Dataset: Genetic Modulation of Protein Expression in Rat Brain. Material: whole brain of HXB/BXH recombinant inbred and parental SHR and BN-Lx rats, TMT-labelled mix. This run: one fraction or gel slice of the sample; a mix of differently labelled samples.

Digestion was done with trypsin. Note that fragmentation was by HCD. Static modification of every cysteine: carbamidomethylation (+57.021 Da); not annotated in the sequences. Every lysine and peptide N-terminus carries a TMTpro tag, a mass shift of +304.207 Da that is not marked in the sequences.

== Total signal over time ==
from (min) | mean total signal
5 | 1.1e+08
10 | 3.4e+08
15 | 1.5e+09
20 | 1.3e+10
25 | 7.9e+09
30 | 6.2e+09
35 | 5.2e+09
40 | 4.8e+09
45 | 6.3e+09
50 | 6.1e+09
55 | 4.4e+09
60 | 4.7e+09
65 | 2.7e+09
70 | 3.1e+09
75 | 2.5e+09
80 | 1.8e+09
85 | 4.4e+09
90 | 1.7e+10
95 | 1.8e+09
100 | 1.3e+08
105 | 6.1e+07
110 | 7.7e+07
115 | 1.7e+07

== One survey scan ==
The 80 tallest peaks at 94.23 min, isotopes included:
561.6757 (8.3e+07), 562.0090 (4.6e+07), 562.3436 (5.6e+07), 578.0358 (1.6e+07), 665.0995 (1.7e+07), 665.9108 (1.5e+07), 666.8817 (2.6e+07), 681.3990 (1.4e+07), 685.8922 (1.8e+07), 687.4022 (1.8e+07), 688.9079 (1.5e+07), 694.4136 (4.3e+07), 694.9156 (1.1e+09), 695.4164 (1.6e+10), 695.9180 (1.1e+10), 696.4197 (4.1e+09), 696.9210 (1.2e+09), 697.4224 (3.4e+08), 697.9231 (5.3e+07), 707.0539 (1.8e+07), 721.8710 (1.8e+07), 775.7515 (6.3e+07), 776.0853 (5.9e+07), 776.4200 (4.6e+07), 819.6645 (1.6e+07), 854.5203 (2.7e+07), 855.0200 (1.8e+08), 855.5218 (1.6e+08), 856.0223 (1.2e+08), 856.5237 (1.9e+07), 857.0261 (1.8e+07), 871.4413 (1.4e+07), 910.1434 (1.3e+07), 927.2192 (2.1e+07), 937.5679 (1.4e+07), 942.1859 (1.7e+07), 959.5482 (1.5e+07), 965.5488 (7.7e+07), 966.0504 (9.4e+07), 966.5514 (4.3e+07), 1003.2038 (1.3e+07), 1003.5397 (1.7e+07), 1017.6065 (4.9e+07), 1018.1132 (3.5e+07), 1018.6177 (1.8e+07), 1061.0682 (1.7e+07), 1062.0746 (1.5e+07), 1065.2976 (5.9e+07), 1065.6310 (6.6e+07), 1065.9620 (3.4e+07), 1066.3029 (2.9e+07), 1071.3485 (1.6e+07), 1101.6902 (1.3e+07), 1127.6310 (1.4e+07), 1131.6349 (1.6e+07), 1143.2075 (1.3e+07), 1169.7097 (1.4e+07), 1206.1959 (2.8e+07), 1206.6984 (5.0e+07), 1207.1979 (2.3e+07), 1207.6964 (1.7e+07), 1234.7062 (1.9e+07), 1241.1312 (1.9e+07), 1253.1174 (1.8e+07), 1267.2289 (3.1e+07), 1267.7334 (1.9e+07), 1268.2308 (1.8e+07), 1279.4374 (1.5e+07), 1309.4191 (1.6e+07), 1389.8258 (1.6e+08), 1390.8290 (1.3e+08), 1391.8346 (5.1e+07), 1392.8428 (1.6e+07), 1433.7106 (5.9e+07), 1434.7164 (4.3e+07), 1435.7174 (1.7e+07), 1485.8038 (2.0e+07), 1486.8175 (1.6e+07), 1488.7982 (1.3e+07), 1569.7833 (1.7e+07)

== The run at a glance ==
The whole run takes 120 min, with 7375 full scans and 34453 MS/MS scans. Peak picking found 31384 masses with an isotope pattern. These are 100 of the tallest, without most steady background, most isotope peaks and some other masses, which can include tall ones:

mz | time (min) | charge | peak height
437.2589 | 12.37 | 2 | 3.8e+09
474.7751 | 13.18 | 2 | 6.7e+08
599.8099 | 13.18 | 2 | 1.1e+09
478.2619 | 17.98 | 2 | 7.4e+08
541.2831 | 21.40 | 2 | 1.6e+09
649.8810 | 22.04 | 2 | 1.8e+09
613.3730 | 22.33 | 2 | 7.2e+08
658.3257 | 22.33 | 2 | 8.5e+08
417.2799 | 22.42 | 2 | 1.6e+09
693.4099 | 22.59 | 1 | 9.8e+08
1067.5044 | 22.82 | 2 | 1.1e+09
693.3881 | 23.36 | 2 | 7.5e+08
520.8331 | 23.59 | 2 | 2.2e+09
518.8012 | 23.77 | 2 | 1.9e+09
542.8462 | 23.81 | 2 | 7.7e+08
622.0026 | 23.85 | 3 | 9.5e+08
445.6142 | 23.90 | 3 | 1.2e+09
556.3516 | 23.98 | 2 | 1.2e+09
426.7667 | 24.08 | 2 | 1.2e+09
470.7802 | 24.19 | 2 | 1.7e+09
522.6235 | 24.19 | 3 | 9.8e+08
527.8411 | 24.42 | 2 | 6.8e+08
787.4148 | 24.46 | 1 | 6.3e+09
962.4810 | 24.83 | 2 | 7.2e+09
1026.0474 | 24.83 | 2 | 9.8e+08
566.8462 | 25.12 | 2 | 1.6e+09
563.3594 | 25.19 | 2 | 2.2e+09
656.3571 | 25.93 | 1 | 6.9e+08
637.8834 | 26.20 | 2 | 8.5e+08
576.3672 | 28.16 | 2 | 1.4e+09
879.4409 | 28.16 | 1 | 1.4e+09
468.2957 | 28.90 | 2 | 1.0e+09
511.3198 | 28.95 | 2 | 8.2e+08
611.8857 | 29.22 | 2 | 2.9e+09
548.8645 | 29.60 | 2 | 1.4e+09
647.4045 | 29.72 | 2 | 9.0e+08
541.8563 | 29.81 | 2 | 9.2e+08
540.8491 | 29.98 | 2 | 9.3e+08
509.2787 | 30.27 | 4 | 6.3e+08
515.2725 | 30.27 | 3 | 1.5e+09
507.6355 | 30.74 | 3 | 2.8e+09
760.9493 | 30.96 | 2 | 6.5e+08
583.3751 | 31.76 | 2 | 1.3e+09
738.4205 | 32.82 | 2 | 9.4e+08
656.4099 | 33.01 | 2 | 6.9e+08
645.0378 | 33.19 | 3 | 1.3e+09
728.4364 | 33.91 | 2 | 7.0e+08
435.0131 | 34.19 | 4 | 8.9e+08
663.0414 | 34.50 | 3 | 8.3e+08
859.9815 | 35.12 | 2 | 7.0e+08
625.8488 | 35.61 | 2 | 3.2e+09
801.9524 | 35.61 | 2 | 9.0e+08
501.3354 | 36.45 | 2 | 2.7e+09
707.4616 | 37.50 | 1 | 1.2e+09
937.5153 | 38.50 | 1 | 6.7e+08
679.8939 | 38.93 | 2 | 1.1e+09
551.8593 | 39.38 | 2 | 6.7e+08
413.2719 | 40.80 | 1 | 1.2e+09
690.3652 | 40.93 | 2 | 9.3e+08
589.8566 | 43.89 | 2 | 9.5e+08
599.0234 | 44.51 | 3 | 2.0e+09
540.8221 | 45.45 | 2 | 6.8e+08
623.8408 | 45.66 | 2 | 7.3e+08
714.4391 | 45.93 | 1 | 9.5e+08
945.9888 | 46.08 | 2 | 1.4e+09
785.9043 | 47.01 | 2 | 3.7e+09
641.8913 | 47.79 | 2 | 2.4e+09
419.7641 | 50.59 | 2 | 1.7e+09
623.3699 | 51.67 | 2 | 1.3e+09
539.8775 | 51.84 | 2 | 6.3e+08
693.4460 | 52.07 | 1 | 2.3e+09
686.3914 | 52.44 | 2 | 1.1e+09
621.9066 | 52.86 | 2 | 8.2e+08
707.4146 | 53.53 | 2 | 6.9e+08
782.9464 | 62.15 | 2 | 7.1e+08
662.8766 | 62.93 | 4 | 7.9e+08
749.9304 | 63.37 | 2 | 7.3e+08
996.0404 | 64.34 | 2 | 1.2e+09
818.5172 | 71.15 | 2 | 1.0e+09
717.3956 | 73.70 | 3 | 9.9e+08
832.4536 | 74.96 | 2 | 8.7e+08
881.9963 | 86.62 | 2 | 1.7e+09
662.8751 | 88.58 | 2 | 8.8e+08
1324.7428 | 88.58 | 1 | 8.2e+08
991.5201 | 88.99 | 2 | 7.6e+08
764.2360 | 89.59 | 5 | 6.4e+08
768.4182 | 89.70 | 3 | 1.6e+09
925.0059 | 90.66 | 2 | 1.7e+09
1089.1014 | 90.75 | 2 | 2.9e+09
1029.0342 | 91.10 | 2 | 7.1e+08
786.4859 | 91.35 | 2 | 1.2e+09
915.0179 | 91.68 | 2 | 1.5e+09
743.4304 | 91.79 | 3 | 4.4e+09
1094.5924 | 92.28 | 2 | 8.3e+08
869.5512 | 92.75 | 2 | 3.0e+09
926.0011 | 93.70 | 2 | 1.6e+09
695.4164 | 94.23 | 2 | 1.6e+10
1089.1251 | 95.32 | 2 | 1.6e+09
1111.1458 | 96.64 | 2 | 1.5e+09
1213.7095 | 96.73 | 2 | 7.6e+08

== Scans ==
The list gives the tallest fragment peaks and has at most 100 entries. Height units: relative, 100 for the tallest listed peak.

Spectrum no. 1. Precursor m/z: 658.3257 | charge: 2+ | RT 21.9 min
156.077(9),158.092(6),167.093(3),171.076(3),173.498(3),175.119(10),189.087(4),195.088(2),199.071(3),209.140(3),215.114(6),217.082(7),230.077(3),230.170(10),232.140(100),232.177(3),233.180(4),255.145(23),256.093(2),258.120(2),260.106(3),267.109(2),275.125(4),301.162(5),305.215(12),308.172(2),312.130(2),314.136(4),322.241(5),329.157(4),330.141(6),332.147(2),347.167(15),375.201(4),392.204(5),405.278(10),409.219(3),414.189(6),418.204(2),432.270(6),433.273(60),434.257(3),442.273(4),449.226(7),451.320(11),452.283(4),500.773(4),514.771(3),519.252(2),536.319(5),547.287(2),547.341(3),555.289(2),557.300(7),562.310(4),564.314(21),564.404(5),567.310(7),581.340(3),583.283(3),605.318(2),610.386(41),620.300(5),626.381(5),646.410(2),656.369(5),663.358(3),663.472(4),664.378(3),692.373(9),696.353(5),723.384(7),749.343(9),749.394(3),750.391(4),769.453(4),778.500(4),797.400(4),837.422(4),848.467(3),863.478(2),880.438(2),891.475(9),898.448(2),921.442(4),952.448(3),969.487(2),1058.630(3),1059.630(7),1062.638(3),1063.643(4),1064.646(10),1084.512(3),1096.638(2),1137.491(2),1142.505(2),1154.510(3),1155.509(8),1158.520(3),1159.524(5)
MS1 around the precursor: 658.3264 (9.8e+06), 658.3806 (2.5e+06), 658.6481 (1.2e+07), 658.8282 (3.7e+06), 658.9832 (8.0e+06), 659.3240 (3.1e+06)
Fragment assignments: 175.12 (y1); 232.14 (y2); 347.17 (y3); 418.20 (y4); 519.25 (y5); 620.30 (y6); 749.34 (y7); 452.28 (b1); 567.31 (b2); 696.35 (b3); 797.40 (b4); 898.45 (b5); 969.49 (b6); 1084.51 (b7); 158.09 (y1-NH3); 215.11 (y2-NH3); 329.16 (y3-H2O); 330.14 (y3-NH3); 880.44 (b5-H2O); 314.14 (internal-ETT-H2O); 332.15 (internal-ETT); 305.22 (intact tag)
Likeliest peptide: FDETTADGR
Conf.: 0.99
Protein: Fatty acid-binding protein 5 (Fabp5, P55053)

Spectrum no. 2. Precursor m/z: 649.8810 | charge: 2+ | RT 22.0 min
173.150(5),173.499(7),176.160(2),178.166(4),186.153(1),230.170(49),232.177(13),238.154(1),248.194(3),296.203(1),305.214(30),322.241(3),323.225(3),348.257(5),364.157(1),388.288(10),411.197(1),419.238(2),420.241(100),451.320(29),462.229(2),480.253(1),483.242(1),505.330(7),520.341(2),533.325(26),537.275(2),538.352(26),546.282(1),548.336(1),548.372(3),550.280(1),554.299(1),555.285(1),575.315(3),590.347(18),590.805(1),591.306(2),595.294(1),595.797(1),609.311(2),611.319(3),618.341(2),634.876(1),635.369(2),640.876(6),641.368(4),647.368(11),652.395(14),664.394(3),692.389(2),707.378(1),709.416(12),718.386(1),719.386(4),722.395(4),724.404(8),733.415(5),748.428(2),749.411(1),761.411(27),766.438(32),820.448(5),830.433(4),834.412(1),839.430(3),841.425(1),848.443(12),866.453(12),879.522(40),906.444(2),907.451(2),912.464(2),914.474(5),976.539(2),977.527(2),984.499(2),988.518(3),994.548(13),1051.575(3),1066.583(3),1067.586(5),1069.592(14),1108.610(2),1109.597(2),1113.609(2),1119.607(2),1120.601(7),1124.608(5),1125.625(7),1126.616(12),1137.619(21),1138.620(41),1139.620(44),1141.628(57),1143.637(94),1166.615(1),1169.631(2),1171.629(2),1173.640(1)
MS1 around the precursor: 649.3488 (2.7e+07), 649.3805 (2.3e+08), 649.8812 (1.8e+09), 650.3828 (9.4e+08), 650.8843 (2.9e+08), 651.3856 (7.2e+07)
Fragment assignments: 451.32 (y1); 538.35 (y2); 652.40 (y3); 709.42 (y4); 766.44 (y5); 879.52 (y6); 420.24 (b1); 533.33 (b2); 590.35 (b3); 647.37 (b4); 761.41 (b5); 848.44 (b6); 520.34 (y2-H2O); 635.37 (y3-NH3); 692.39 (y4-NH3); 748.43 (y5-H2O); 749.41 (y5-NH3); 830.43 (b6-H2O); 505.33 (a2); 733.42 (a5); 820.45 (a6); 640.88 (parent-H2O 2+); 641.37 (parent-NH3 2+); 305.21 (intact tag)
Likeliest peptide: DLGGNSK
Conf.: 0.99
Protein: Isocitrate dehydrogenase [NAD] subunit alpha, mitochondrial (Idh3a, Q99NA5)

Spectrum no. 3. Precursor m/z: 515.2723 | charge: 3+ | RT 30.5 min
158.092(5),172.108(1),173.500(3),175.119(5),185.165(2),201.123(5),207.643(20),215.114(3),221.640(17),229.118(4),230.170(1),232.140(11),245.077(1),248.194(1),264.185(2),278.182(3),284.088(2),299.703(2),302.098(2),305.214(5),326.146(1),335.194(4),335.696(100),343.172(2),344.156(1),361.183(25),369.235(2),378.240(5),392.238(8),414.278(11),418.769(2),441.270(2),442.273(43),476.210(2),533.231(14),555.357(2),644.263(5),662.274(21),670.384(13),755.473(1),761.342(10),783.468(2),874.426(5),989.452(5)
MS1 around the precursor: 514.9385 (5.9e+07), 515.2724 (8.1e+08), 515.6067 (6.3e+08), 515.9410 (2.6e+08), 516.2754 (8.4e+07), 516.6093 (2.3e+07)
Fragment assignments: 175.12 (y1); 232.14 (y2); 361.18 (y3); 476.21 (y4); 533.23 (y5); 662.27 (y6); 761.34 (y7); 874.43 (y8); 989.45 (y9); 442.27 (b1); 221.64 (b1 2+); 555.36 (b2); 278.18 (b2 2+); 670.38 (b3); 335.70 (b3 2+); 783.47 (b4); 392.24 (b4 2+); 158.09 (y1-NH3); 215.11 (y2-NH3); 343.17 (y3-H2O); 344.16 (y3-NH3); 644.26 (y6-H2O); 414.28 (a1); 755.47 (a4); 201.12 (internal-ID-CO); 229.12 (internal-ID); 245.08 (internal-DE); 284.09 (internal-EGD-H2O); 302.10 (internal-EGD); 441.27 (internal-IDLV); 305.21 (intact tag)
Likeliest peptide: HIDLVEGDEGR
Conf.: 0.99
Protein: Hexokinase-1 (Hk1, P05708)

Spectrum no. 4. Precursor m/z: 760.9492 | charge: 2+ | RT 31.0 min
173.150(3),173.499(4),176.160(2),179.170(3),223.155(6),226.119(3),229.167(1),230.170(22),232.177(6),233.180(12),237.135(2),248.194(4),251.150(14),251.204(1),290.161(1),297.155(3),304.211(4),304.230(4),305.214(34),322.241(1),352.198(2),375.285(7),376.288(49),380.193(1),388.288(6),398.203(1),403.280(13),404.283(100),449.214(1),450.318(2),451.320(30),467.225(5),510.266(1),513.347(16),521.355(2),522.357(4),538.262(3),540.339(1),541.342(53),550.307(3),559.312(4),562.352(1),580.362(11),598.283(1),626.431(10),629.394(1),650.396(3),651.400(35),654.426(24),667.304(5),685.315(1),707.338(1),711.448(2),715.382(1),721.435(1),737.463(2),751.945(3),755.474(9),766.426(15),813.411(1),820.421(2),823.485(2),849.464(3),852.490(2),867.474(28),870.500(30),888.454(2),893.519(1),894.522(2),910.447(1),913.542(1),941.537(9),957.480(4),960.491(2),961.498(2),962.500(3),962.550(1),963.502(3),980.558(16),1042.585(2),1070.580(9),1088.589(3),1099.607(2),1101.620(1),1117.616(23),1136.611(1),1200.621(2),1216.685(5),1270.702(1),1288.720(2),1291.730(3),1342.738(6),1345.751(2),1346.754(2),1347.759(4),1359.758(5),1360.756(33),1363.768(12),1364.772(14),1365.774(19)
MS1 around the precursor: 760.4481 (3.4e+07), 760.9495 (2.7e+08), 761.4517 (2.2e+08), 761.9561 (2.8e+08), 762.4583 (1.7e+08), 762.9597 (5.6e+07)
Fragment assignments: 451.32 (y1); 580.36 (y2); 651.40 (y3); 766.43 (y4); 867.47 (y5); 980.56 (y6); 1117.62 (y7); 559.31 (y7 2+); 404.28 (b1); 541.34 (b2); 654.43 (b3); 755.47 (b4); 870.50 (b5); 941.54 (b6); 1070.58 (b7); 562.35 (y2-H2O); 849.46 (y5-H2O); 962.55 (y6-H2O); 1099.61 (y7-H2O); 550.31 (y7-H2O 2+); 737.46 (b4-H2O); 852.49 (b5-H2O); 376.29 (a1); 513.35 (a2); 626.43 (a3); 913.54 (a6); 1042.59 (a7); 751.95 (parent-H2O 2+); 223.16 (internal-HL-CO); 251.15 (internal-HL); 352.20 (internal-HLT); 467.23 (internal-HLTD); 305.21 (intact tag)
Likeliest peptide: VHLTDAEK
Conf.: 0.99
Protein: Hemoglobin subunit beta-2 (P11517) (or a close relative)

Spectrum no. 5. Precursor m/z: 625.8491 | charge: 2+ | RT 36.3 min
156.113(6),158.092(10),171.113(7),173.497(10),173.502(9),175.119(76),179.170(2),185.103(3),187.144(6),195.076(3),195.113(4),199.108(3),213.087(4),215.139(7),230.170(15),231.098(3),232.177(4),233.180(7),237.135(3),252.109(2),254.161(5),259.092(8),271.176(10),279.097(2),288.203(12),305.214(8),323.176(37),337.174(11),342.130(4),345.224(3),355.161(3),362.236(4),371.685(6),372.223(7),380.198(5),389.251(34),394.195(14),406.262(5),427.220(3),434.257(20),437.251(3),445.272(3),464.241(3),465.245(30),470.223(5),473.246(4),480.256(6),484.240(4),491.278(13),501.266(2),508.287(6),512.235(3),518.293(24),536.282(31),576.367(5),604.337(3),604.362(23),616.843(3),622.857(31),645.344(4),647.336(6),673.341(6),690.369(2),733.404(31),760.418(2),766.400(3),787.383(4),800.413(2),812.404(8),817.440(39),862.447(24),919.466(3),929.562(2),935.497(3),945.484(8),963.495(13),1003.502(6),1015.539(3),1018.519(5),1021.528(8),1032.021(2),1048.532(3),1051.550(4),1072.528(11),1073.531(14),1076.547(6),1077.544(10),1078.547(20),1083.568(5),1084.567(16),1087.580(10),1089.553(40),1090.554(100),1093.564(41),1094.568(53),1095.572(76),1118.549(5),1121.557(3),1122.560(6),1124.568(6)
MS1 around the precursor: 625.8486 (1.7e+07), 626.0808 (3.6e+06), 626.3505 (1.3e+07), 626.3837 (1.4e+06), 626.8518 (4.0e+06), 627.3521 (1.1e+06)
Fragment assignments: 175.12 (y1); 288.20 (y2); 389.25 (y3); 518.29 (y4); 647.34 (y5); 760.42 (y6); 817.44 (y7); 434.26 (b1); 491.28 (b2); 604.36 (b3); 733.40 (b4); 862.45 (b5); 963.50 (b6); 158.09 (y1-NH3); 271.18 (y2-NH3); 372.22 (y3-NH3); 501.27 (y4-NH3); 800.41 (y7-NH3); 945.48 (b6-H2O); 406.26 (a1); 576.37 (a3); 935.50 (a6); 616.84 (parent-H2O 2+); 305.21 (intact tag)
Likeliest peptide: EGLEETLR
Conf.: 0.99
Protein: Neurofilament light polypeptide (Nefl, P19527)

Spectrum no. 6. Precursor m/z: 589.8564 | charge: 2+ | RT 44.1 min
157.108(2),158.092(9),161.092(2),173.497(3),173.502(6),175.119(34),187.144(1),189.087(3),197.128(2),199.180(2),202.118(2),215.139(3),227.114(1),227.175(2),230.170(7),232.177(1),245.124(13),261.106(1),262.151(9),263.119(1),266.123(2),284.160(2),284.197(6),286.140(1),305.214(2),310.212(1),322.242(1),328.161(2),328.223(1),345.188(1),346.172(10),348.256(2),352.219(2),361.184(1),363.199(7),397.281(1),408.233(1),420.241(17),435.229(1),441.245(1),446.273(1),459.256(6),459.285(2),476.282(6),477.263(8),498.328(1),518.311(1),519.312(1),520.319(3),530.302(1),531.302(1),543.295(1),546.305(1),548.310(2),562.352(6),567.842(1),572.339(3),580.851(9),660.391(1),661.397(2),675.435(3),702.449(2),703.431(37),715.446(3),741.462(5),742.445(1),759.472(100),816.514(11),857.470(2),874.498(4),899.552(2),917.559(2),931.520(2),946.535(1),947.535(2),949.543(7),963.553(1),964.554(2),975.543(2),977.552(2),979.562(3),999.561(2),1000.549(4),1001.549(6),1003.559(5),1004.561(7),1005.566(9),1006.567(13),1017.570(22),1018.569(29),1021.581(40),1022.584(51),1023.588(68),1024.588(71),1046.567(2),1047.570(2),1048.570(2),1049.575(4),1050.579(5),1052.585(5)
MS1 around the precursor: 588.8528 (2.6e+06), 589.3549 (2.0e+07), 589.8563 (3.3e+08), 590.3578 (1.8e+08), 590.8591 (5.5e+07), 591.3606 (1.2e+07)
Fragment assignments: 175.12 (y1); 262.15 (y2); 363.20 (y3); 476.28 (y4); 702.45 (y6); 759.47 (y7); 420.24 (b1); 477.26 (b2); 703.43 (b4); 816.51 (b5); 917.56 (b6); 157.11 (y1-H2O); 158.09 (y1-NH3); 245.12 (y2-NH3); 345.19 (y3-H2O); 346.17 (y3-NH3); 741.46 (y7-H2O); 742.45 (y7-NH3); 459.26 (b2-H2O); 572.34 (b3-H2O); 899.55 (b6-H2O); 562.35 (a3); 675.44 (a4); 580.85 (parent-H2O 2+); 284.20 (internal-GLI); 310.21 (internal-ILT-H2O); 328.22 (internal-ILT); 397.28 (internal-GLIL); 305.21 (intact tag)
Likeliest peptide: DGLILTSR
Conf.: 0.99
Protein: Parkinson disease protein 7 homolog (Park7, O88767)

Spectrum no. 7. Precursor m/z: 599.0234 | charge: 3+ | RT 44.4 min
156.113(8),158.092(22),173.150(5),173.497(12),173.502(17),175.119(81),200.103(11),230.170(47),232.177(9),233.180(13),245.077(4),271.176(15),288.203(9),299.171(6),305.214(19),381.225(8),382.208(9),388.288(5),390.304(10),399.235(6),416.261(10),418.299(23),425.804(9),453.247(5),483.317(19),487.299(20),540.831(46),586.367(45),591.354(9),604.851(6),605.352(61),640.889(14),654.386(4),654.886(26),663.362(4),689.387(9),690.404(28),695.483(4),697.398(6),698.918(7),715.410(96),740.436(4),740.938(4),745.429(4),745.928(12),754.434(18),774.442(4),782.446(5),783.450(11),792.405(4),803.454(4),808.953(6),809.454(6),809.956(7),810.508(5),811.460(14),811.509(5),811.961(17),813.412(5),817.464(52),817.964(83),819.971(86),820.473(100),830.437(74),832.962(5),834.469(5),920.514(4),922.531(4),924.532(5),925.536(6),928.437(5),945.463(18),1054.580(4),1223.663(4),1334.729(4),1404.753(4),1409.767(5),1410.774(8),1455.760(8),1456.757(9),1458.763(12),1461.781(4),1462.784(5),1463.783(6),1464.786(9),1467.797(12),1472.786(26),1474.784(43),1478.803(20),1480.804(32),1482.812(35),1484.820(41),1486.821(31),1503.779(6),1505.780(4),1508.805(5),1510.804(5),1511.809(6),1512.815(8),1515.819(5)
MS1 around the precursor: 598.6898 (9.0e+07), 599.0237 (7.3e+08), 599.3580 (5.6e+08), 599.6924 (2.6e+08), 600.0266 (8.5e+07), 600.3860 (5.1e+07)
Fragment assignments: 175.12 (y1); 288.20 (y2); 416.26 (y3); 487.30 (y4); 586.37 (y5); 715.41 (y6); 830.44 (y7); 945.46 (y8); 689.39 (y9 2+); 418.30 (b1); 425.80 (b2 2+); 483.32 (b3 2+); 540.83 (b4 2+); 605.35 (b5 2+); 654.89 (b6 2+); 690.40 (b7 2+); 754.43 (b8 2+); 158.09 (y1-NH3); 271.18 (y2-NH3); 399.24 (y3-NH3); 697.40 (y6-H2O); 813.41 (y7-NH3); 928.44 (y8-NH3); 745.43 (b8-H2O 2+); 390.30 (a1); 299.17 (internal-VAQ); 663.36 (internal-KDD); 792.41 (internal-KDDE); 305.21 (intact tag)
Likeliest peptide: LKDDEVAQLR
Conf.: 0.99
Protein: L-lactate dehydrogenase B chain (Ldhb, P42123)

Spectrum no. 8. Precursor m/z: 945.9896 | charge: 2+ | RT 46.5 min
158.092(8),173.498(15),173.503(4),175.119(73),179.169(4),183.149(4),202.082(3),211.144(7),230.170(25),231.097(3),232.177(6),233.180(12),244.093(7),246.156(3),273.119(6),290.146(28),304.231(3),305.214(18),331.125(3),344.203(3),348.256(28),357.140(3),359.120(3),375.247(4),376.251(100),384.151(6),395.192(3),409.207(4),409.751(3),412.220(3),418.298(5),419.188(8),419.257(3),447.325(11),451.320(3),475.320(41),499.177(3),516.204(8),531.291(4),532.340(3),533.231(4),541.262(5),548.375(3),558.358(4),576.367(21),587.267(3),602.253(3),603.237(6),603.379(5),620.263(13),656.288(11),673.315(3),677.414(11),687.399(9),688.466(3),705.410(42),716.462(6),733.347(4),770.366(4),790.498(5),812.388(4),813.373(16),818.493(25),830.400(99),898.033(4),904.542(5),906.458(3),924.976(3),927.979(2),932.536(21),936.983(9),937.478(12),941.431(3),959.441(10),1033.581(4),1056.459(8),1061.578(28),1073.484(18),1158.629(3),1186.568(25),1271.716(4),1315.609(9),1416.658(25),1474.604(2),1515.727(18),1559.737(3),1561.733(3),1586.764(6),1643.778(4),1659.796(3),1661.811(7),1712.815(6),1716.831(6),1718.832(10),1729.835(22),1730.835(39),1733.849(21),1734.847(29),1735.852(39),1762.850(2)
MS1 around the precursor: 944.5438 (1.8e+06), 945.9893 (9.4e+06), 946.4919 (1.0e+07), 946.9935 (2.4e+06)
Fragment assignments: 175.12 (y1); 290.15 (y2); 419.19 (y3); 533.23 (y4); 620.26 (y5); 733.35 (y6); 830.40 (y7); 959.44 (y8); 1073.48 (y9); 1186.57 (y10); 1315.61 (y11); 1416.66 (y12); 1515.73 (y13); 376.25 (b1); 475.32 (b2); 576.37 (b3); 705.41 (b4); 818.49 (b5); 932.54 (b6); 1061.58 (b7); 1158.63 (b8); 1271.72 (b9); 158.09 (y1-NH3); 273.12 (y2-NH3); 516.20 (y4-NH3); 602.25 (y5-H2O); 603.24 (y5-NH3); 812.39 (y7-H2O); 813.37 (y7-NH3); 941.43 (y8-H2O); 1056.46 (y9-NH3); 558.36 (b3-H2O); 687.40 (b4-H2O); 348.26 (a1); 447.33 (a2); 548.38 (a3); 677.41 (a4); 790.50 (a5); 904.54 (a6); 1033.58 (a7); 936.98 (parent-H2O 2+); 937.48 (parent-NH3 2+); 183.15 (internal-PL-CO); 202.08 (internal-SN); 211.14 (internal-PL); 231.10 (internal-TE); 244.09 (internal-NE); 331.13 (internal-SNE); 359.12 (internal-NED); 412.22 (internal-PLSN); 541.26 (internal-PLSNE); 656.29 (internal-PLSNED); 305.21 (intact tag)
Likeliest peptide: AVTELNEPLSNEDR
Conf.: 0.99
Protein: 14-3-3 protein eta (Ywhah, P68511)

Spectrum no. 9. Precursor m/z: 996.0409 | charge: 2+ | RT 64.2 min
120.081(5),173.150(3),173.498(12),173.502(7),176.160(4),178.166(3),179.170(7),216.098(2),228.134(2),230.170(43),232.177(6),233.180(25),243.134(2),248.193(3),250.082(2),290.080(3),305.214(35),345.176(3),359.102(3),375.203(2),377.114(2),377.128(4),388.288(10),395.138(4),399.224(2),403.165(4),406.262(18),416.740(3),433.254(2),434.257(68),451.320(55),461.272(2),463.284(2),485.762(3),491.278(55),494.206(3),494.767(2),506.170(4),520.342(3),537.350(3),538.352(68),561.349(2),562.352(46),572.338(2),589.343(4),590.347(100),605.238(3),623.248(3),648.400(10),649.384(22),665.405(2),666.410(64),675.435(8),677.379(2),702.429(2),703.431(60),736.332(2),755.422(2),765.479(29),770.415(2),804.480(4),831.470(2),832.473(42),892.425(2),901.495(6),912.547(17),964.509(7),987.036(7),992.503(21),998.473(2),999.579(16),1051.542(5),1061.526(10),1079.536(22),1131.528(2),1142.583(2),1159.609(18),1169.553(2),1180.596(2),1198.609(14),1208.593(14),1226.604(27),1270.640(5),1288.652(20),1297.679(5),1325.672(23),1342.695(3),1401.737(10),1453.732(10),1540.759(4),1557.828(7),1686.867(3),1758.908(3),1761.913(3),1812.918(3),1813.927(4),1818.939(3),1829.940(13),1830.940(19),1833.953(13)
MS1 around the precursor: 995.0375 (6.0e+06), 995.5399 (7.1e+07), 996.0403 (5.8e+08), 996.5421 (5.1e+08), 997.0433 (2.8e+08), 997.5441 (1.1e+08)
Fragment assignments: 451.32 (y1); 538.35 (y2); 666.41 (y3); 765.48 (y4); 912.55 (y5); 999.58 (y6); 1159.61 (y7); 1288.65 (y8); 1401.74 (y9); 1557.83 (y11); 434.26 (b1); 491.28 (b2); 590.35 (b3); 703.43 (b4); 832.47 (b5); 992.50 (b6); 1079.54 (b7); 1226.60 (b8); 1325.67 (b9); 1453.73 (b10); 1540.76 (b11); 520.34 (y2-H2O); 648.40 (y3-H2O); 649.38 (y3-NH3); 1142.58 (y7-NH3); 1270.64 (y8-H2O); 770.42 (y11-H2O 2+); 572.34 (b3-H2O); 1061.53 (b7-H2O); 1208.59 (b8-H2O); 406.26 (a1); 463.28 (a2); 562.35 (a3); 675.44 (a4); 804.48 (a5); 964.51 (a6); 1051.54 (a7); 1198.61 (a8); 1297.68 (a9); 987.04 (parent-H2O 2+); 216.10 (internal-QS); 228.13 (internal-VQ); 243.13 (internal-IE); 290.08 (internal-EC); 359.10 (internal-ECS-H2O); 375.20 (internal-FVQ); 377.11 (internal-ECS); 377.13 (internal-CSF-H2O); 395.14 (internal-CSF); 399.22 (internal-GVIE); 403.17 (internal-IEC); 494.21 (internal-CSFV); 120.08 (immonium F); 305.21 (intact tag)
Likeliest peptide: EGVIECSFVQSK
Conf.: 0.99
Protein: Malate dehydrogenase, mitochondrial (Mdh2, P04636)

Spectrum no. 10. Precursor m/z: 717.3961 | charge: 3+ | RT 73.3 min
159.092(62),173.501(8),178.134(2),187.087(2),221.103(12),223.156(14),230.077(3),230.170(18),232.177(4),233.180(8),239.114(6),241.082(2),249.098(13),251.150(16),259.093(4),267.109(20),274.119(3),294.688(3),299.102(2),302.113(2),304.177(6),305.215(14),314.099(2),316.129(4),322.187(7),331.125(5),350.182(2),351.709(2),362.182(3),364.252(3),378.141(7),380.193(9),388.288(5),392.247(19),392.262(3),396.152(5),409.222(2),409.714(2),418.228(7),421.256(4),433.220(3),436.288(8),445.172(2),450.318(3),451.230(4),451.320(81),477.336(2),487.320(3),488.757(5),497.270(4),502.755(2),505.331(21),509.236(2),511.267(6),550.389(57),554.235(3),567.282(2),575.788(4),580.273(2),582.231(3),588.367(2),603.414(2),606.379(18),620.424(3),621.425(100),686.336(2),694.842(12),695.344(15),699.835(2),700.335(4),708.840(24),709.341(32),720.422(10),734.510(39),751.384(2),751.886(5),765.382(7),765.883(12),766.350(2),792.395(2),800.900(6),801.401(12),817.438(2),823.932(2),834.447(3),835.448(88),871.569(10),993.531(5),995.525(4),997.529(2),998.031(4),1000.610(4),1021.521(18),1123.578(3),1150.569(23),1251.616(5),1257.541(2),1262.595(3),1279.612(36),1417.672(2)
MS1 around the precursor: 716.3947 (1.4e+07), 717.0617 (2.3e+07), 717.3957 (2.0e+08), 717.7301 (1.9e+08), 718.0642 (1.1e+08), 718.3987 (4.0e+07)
Fragment assignments: 451.32 (y1); 550.39 (y2); 621.43 (y3); 734.51 (y4); 871.57 (y5); 436.29 (y5 2+); 1000.61 (y6); 392.25 (b1); 505.33 (b2); 606.38 (b3); 720.42 (b4); 835.45 (b5); 1021.52 (b6); 1150.57 (b7); 1279.61 (b8); 708.84 (b9 2+); 765.38 (b10 2+); 800.90 (b11 2+); 603.41 (y3-H2O); 487.32 (b2-H2O); 588.37 (b3-H2O); 817.44 (b5-H2O); 1262.60 (b8-NH3); 699.84 (b9-H2O 2+); 364.25 (a1); 477.34 (a2); 993.53 (a6); 1251.62 (a8); 223.16 (internal-HL-CO); 230.08 (internal-ND); 239.11 (internal-EH-CO); 241.08 (internal-EE-H2O); 249.10 (internal-EH-H2O); 251.15 (internal-HL); 259.09 (internal-EE); 267.11 (internal-EH); 274.12 (internal-DW-CO); 302.11 (internal-DW); 316.13 (internal-WE); 322.19 (internal-HLA); 331.13 (internal-TND); 362.18 (internal-EHL-H2O); 378.14 (internal-EEH-H2O); 380.19 (internal-EHL); 396.15 (internal-EEH); 421.26 (internal-HLAV); 445.17 (internal-WEE); 451.23 (internal-EHLA); 509.24 (internal-EEHL); 582.23 (internal-WEEH); 159.09 (immonium W); 305.22 (intact tag); 709.34 (b9 2+ iso1); 765.88 (b10 2+ iso1)
Likeliest peptide: SLTNDWEEHLAVK
Conf.: 0.99
Protein: Heat shock protein HSP 90-alpha (Hsp90aa1, P82995)

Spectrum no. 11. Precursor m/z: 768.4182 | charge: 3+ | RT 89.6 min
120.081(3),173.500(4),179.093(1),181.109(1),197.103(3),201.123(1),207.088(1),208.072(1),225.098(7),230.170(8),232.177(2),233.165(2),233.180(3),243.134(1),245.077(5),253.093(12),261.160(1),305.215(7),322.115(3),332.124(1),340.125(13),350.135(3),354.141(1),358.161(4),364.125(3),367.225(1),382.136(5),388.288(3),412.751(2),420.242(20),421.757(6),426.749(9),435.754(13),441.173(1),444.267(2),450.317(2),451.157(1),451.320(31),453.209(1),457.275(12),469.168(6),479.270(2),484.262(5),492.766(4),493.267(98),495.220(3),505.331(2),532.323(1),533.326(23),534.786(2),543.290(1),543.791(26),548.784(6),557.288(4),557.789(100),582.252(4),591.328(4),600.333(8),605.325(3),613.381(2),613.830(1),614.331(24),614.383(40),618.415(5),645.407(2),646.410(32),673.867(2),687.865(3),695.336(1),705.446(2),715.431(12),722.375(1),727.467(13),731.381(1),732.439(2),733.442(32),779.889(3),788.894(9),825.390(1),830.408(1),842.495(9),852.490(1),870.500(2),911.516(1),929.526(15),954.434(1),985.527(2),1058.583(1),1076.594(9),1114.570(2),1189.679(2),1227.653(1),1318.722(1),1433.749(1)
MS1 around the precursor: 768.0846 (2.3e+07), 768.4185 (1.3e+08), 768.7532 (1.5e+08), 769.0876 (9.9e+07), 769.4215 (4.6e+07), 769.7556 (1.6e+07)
Fragment assignments: 451.32 (y1); 614.38 (y2); 727.47 (y3); 842.50 (y4); 929.53 (y5); 1076.59 (y6); 1189.68 (y7); 1318.72 (y8); 1433.75 (y9); 420.24 (b1); 533.33 (b2); 646.41 (b3); 733.44 (b4); 870.50 (b5); 435.75 (b5 2+); 985.53 (b6); 493.27 (b6 2+); 1114.57 (b7); 557.79 (b7 2+); 1227.65 (b8); 614.33 (b8 2+); 687.87 (b9 2+); 731.38 (b10 2+); 788.89 (b11 2+); 911.52 (y5-H2O); 1058.58 (y6-H2O); 715.43 (b4-H2O); 852.49 (b5-H2O); 426.75 (b5-H2O 2+); 484.26 (b6-H2O 2+); 548.78 (b7-H2O 2+); 605.33 (b8-H2O 2+); 722.38 (b10-H2O 2+); 779.89 (b11-H2O 2+); 505.33 (a2); 618.42 (a3); 705.45 (a4); 197.10 (internal-SH-CO); 201.12 (internal-IS); 207.09 (internal-SH-H2O); 225.10 (internal-SH); 233.17 (internal-LF-CO); 243.13 (internal-EL); 245.08 (internal-DE); 253.09 (internal-HD); 261.16 (internal-LF); 322.12 (internal-SHD-H2O); 332.12 (internal-FSD-H2O); 340.13 (internal-SHD); 350.14 (internal-FSD); 358.16 (internal-DEL); 364.13 (internal-HDE-H2O); 382.14 (internal-HDE); 453.21 (internal-ISHD); 469.17 (internal-SHDE); 495.22 (internal-HDEL); 120.08 (immonium F); 305.22 (intact tag)
Likeliest peptide: DLISHDELFSDIYK
Conf.: 0.99
Protein: Translationally-controlled tumor protein (Tpt1, P63029)

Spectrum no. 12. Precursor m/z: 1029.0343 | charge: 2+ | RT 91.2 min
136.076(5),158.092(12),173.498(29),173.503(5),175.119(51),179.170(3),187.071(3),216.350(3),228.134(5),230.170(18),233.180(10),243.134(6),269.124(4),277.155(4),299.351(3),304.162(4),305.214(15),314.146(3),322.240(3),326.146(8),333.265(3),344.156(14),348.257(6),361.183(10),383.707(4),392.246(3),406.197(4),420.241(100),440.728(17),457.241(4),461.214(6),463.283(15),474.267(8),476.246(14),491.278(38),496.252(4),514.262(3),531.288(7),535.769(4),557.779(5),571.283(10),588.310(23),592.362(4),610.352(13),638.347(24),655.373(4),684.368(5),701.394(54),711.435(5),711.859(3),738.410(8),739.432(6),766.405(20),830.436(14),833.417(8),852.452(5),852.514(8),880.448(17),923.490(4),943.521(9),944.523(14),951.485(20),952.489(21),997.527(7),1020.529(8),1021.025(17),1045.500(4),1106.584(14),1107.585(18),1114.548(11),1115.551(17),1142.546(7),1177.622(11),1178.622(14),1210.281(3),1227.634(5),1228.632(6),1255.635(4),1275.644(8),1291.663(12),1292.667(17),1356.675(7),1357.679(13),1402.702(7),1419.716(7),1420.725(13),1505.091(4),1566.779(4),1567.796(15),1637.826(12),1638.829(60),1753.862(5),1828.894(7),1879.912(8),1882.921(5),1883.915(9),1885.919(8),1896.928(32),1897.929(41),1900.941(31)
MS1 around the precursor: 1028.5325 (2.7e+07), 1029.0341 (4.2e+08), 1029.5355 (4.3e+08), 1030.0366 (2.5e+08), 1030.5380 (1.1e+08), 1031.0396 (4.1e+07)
Fragment assignments: 175.12 (y1); 304.16 (y2); 361.18 (y3); 474.27 (y4); 531.29 (y5); 588.31 (y6); 701.39 (y7); 830.44 (y8); 943.52 (y9); 1106.58 (y10); 1177.62 (y11); 1291.66 (y12); 1419.72 (y13); 1566.78 (y14); 1637.83 (y15); 420.24 (b1); 491.28 (b2); 638.35 (b3); 766.41 (b4); 880.45 (b5); 951.49 (b6); 1114.55 (b7); 1227.63 (b8); 1356.68 (b9); 158.09 (y1-NH3); 344.16 (y3-NH3); 457.24 (y4-NH3); 514.26 (y5-NH3); 571.28 (y6-NH3); 684.37 (y7-NH3); 1402.70 (y13-NH3); 392.25 (a1); 463.28 (a2); 610.35 (a3); 738.41 (a4); 852.45 (a5); 923.49 (a6); 1020.53 (parent-NH3 2+); 187.07 (internal-GE); 228.13 (internal-LGG); 243.13 (internal-LE); 277.16 (internal-YL); 314.15 (internal-QNA); 406.20 (internal-YLE); 461.21 (internal-AFQN); 136.08 (immonium Y); 305.21 (intact tag); 952.49 (b6 iso1); 1021.03 (parent-NH3 2+ iso1); 1107.59 (y10 iso1); 1178.62 (y11 iso1); 1228.63 (b8 iso1); 1292.67 (y12 iso1)
Likeliest peptide: DAFQNAYLELGGLGER
Conf.: 0.99
Protein: Sodium/potassium-transporting ATPase subunit alpha-1 (Atp1a1, P06685)

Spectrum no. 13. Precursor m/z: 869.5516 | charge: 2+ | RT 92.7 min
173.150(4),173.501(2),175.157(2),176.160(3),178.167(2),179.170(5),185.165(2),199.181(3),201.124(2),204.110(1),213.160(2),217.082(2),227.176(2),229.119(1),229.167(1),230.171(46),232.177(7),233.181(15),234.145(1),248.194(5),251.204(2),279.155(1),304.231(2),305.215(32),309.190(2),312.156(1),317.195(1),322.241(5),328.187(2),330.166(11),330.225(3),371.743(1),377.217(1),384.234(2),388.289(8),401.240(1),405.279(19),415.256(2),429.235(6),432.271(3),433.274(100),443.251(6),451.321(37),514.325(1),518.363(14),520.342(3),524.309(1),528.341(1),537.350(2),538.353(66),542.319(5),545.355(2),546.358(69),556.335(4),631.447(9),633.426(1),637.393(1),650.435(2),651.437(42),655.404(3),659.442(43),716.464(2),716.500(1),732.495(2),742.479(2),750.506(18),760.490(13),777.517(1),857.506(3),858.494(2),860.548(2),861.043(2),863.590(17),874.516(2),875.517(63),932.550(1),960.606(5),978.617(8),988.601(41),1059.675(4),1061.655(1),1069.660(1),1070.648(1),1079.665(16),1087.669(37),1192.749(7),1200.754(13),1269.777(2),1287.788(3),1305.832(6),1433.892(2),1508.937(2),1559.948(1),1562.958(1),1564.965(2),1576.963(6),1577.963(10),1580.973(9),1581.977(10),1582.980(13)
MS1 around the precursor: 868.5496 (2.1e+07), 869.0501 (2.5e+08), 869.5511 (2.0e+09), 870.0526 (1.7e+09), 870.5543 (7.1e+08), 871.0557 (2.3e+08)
Fragment assignments: 451.32 (y1); 538.35 (y2); 651.44 (y3); 750.51 (y4); 863.59 (y5); 978.62 (y6); 1079.67 (y7); 1192.75 (y8); 1305.83 (y9); 433.27 (b1); 546.36 (b2); 659.44 (b3); 760.49 (b4); 875.52 (b5); 988.60 (b6); 1087.67 (b7); 1200.75 (b8); 1287.79 (b9); 520.34 (y2-H2O); 633.43 (y3-H2O); 732.50 (y4-H2O); 960.61 (y6-H2O); 1061.66 (y7-H2O); 742.48 (b4-H2O); 857.51 (b5-H2O); 858.49 (b5-NH3); 1069.66 (b7-H2O); 1070.65 (b7-NH3); 1269.78 (b9-H2O); 405.28 (a1); 518.36 (a2); 631.45 (a3); 1059.68 (a7); 860.55 (parent-H2O 2+); 861.04 (parent-NH3 2+); 185.17 (internal-LV-CO); 199.18 (internal-LI-CO); 201.12 (internal-IS); 213.16 (internal-LV); 217.08 (internal-TD); 227.18 (internal-LI); 229.12 (internal-DL); 312.16 (internal-ITD-H2O); 328.19 (internal-DLV); 330.17 (internal-ITD); 429.24 (internal-TDLV); 443.25 (internal-LITD); 305.22 (intact tag)
Likeliest peptide: QLITDLVISK
Conf.: 0.99
Protein: Synapsin-2 (Syn2, Q63537)

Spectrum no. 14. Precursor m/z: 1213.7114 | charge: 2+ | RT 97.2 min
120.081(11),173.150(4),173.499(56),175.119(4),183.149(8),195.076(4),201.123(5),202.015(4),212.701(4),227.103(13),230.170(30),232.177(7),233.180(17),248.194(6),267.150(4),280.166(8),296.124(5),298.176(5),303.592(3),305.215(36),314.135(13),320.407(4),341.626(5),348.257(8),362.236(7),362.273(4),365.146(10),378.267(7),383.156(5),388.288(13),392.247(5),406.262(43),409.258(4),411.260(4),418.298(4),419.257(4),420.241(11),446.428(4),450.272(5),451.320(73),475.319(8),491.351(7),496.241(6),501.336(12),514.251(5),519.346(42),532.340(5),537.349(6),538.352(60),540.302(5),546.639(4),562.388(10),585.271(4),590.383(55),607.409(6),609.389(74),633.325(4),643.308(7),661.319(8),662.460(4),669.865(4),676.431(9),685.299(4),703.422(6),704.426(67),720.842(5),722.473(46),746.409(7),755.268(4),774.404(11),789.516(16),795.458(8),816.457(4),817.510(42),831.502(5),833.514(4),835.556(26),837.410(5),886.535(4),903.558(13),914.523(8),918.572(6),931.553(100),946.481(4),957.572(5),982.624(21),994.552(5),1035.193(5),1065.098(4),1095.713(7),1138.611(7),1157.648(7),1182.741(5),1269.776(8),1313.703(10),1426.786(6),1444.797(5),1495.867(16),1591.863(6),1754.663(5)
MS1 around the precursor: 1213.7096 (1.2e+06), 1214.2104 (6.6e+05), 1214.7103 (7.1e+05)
Fragment assignments: 451.32 (y1); 538.35 (y2); 609.39 (y3); 722.47 (y4); 835.56 (y5); 982.62 (y6); 1095.71 (y7); 1182.74 (y8); 1269.78 (y9); 1495.87 (y11); 406.26 (b1); 519.35 (b2); 590.38 (b3); 704.43 (b4); 817.51 (b5); 931.55 (b6); 1157.65 (b8); 1444.80 (b11); 1591.86 (b12); 501.34 (b2-H2O); 914.52 (b6-NH3); 1313.70 (b10-H2O); 1426.79 (b11-H2O); 378.27 (a1); 491.35 (a2); 562.39 (a3); 676.43 (a4); 789.52 (a5); 903.56 (a6); 201.12 (internal-SL); 227.10 (internal-PE); 296.12 (internal-PES-H2O); 314.14 (internal-PES); 514.25 (internal-PESSL); 661.32 (internal-PESSLF); 120.08 (immonium F); 305.22 (intact tag)
Likeliest peptide: TLANLNPESSLFIIASK
Conf.: 0.99
Protein: Glucose-6-phosphate isomerase (Gpi, Q6P6V0)

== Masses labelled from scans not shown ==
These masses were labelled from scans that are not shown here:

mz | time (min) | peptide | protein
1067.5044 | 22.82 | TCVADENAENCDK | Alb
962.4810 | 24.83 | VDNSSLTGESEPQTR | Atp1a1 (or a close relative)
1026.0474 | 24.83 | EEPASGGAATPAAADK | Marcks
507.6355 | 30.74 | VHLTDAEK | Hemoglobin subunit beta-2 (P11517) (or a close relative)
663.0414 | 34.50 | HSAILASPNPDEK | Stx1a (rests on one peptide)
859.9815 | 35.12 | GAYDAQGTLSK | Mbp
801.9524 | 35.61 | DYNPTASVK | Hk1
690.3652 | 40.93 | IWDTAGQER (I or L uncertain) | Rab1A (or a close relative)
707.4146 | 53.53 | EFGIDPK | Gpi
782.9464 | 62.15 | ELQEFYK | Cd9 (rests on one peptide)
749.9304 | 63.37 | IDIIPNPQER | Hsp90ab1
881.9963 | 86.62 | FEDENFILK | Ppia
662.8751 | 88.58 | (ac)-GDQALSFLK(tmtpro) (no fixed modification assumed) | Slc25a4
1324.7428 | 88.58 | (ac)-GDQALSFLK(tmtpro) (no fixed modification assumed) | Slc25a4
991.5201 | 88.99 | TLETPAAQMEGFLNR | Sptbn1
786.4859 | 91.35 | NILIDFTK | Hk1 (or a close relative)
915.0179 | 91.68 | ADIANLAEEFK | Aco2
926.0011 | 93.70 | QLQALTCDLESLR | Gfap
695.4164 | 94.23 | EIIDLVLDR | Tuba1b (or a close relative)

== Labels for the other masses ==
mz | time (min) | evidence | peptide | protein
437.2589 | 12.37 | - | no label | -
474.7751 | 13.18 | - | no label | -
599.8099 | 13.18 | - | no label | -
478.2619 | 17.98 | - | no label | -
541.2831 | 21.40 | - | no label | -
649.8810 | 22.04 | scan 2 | DLGGNSK | Idh3a
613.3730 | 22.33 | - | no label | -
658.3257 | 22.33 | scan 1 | FDETTADGR | Fabp5
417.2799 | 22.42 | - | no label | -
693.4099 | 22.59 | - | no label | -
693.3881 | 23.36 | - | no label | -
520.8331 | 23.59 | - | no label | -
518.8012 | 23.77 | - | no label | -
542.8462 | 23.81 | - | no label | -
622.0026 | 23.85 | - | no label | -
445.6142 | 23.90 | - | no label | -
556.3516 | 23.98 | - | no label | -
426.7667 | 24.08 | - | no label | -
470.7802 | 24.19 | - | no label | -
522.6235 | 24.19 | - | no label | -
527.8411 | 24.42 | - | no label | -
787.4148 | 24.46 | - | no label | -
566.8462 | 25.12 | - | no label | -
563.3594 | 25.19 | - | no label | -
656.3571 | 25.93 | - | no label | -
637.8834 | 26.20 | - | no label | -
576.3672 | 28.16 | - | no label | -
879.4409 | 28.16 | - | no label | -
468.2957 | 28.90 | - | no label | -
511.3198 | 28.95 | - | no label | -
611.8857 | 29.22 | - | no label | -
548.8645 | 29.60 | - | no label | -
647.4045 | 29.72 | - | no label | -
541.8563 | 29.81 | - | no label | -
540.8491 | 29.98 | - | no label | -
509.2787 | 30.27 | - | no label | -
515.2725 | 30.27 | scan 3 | HIDLVEGDEGR | Hk1
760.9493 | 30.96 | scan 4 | VHLTDAEK | Hemoglobin subunit beta-2 (P11517) (or a close relative)
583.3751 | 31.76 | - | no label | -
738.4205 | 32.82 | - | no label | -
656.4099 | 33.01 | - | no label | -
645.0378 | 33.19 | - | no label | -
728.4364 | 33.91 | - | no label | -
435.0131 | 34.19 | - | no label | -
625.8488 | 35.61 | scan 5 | EGLEETLR | Nefl
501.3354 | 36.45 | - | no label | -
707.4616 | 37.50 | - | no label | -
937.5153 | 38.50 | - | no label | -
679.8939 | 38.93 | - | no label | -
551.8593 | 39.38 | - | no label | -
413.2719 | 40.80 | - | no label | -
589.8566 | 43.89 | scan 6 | DGLILTSR | Park7
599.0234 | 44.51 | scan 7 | LKDDEVAQLR | Ldhb
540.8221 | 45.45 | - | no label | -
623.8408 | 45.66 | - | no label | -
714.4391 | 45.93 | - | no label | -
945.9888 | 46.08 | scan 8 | AVTELNEPLSNEDR | Ywhah
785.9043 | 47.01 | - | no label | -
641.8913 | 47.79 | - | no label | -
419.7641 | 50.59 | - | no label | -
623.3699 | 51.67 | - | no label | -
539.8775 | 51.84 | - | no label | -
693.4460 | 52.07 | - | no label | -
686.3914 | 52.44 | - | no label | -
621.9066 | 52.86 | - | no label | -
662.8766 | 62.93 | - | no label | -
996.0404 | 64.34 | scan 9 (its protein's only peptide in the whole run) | EGVIECSFVQSK | Mdh2 (rests on one peptide)
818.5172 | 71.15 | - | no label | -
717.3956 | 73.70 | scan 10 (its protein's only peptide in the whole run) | SLTNDWEEHLAVK | Hsp90aa1 (rests on one peptide)
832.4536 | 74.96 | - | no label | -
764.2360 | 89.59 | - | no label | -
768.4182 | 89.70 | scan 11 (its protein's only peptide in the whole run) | DLISHDELFSDIYK | Tpt1 (rests on one peptide)
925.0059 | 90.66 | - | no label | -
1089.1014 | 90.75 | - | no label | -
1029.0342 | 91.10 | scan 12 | DAFQNAYLELGGLGER | Atp1a1
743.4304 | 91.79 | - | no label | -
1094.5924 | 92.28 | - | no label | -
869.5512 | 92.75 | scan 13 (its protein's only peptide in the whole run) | QLITDLVISK | Syn2 (rests on one peptide)
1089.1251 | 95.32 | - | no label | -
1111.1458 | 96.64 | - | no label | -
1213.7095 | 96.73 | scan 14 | TLANLNPESSLFIIASK | Gpi

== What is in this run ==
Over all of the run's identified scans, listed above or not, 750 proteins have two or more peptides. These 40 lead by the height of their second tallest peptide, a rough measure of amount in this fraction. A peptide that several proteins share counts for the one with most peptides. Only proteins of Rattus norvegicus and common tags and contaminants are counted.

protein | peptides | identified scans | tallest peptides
Hexokinase-1 (Hk1, P05708) | 5 | 37 | 1.5e+09 1.2e+09 9.0e+08
Sodium/potassium-transporting ATPase subunit alpha-1 (Atp1a1, P06685) | 12 | 71 | 7.2e+09 7.1e+08 5.3e+08
Glucose-6-phosphate isomerase (Gpi, Q6P6V0) | 5 | 20 | 7.6e+08 6.9e+08 1.5e+08
Spectrin alpha chain, non-erythrocytic 1 (Sptan1, P16086) | 22 | 48 | 6.1e+08 4.9e+08 4.1e+08
ADP/ATP translocase 1 (Slc25a4, Q05962) | 3 | 44 | 8.8e+08 3.1e+08 9.0e+07
Tubulin alpha-1B chain (Tuba1b, Q6P9V9) (or a close relative) | 11 | 91 | 1.6e+10 2.8e+08 3.0e+07
Clathrin heavy chain 1 (Cltc, P11442) | 6 | 18 | 6.2e+08 2.8e+08 4.1e+06
Spectrin beta chain (Sptbn1, A6JQC5) | 16 | 49 | 7.6e+08 2.7e+08 2.6e+08
Creatine kinase U-type, mitochondrial (Ckmt1, P25809) | 3 | 22 | 3.3e+08 2.7e+08 8.5e+06
14-3-3 protein eta (Ywhah, P68511) | 3 | 9 | 1.4e+09 2.6e+08 6.9e+06
Heat shock protein HSP 90-beta (Hsp90ab1, P34058) | 3 | 15 | 7.3e+08 2.3e+08 3.8e+07
Dynactin subunit 1 (Dctn1, P28023) | 5 | 8 | 3.4e+08 2.3e+08 5.3e+06
Cytoplasmic dynein 1 heavy chain 1 (Dync1h1, P38650) | 15 | 34 | 2.5e+08 2.2e+08 2.0e+08
Phosphatidylinositol transfer protein alpha isoform (Pitpna, P16446) | 2 | 5 | 4.5e+08 2.2e+08
Eukaryotic initiation factor 4A-II (Eif4a2, Q5RKI1) | 2 | 16 | 2.3e+08 2.1e+08
Isocitrate dehydrogenase [NAD] subunit alpha, mitochondrial (Idh3a, Q99NA5) | 2 | 9 | 1.8e+09 2.1e+08
Synaptotagmin-1 (Syt1, P21707) | 4 | 29 | 8.1e+08 1.9e+08 7.0e+07
Small ribosomal subunit protein uS2 (Rpsa, P38983) | 3 | 8 | 2.2e+08 1.9e+08 0
Tubulin beta-3 chain (Tubb3, Q4QRB4) | 7 | 41 | 2.0e+08 1.8e+08 1.0e+08
Microtubule-associated protein tau (Mapt, P19332) | 3 | 12 | 3.5e+08 1.7e+08 2.8e+07
Microtubule-associated protein 2 (Map2, P15146) | 8 | 16 | 2.8e+08 1.6e+08 6.3e+07
L-lactate dehydrogenase A chain (Ldha, P04642) | 5 | 8 | 2.2e+08 1.6e+08 5.1e+07
Tropomyosin alpha-4 chain (Tpm4, P09495) | 2 | 8 | 3.2e+08 1.6e+08
Glial fibrillary acidic protein (Gfap, P47819) | 4 | 18 | 1.6e+09 1.5e+08 1.3e+08
Glyceraldehyde-3-phosphate dehydrogenase (Gapdh, P04797) | 3 | 18 | 2.0e+08 1.5e+08 8.1e+07
Parkinson disease protein 7 homolog (Park7, O88767) | 2 | 9 | 9.5e+08 1.5e+08
Apolipoprotein E (Apoe, P02650) | 3 | 6 | 3.3e+08 1.5e+08 2.8e+06
Sarcoplasmic/endoplasmic reticulum calcium ATPase 2 (Atp2a2, P11507) | 5 | 12 | 2.7e+08 1.4e+08 2.0e+07
Neural cell adhesion molecule 2 (Ncam2, Q6RKB3) | 5 | 12 | 1.5e+08 1.4e+08 8.1e+07
Mitochondrial import receptor subunit TOM70 (Tomm70, Q75Q39) | 7 | 19 | 2.7e+08 1.3e+08 9.9e+07
Aldo-keto reductase family 1 member B1 (Akr1b1, P07943) | 4 | 14 | 4.4e+08 1.3e+08 2.6e+07
Dynamin-1 (Dnm1, P21575) | 2 | 7 | 3.0e+08 1.3e+08
Malate dehydrogenase, cytoplasmic (Mdh1, O88989) | 3 | 6 | 2.1e+08 1.3e+08 2.0e+07
Catenin alpha-2 (Ctnna2, A0ABK0LFY4) | 6 | 11 | 3.1e+08 1.2e+08 1.1e+07
60 kDa heat shock protein, mitochondrial (Hspd1, P63039) | 4 | 8 | 1.3e+08 1.2e+08 1.1e+08
Neurofascin (Nfasc, P97685) | 4 | 8 | 2.4e+08 1.2e+08 1.0e+07
Endophilin-B2 (Sh3glb2, A6JTX3) | 3 | 7 | 3.9e+08 1.2e+08 2.4e+06
Microtubule-associated protein 1A (Map1a, P34926) | 9 | 27 | 1.7e+08 1.1e+08 9.2e+07
Adducin 2 (Add2, F8WFS9) | 3 | 13 | 1.7e+08 1.1e+08 8.2e+07
Mitogen-activated protein kinase 1 (Mapk1, P63086) | 2 | 11 | 1.7e+08 1.1e+08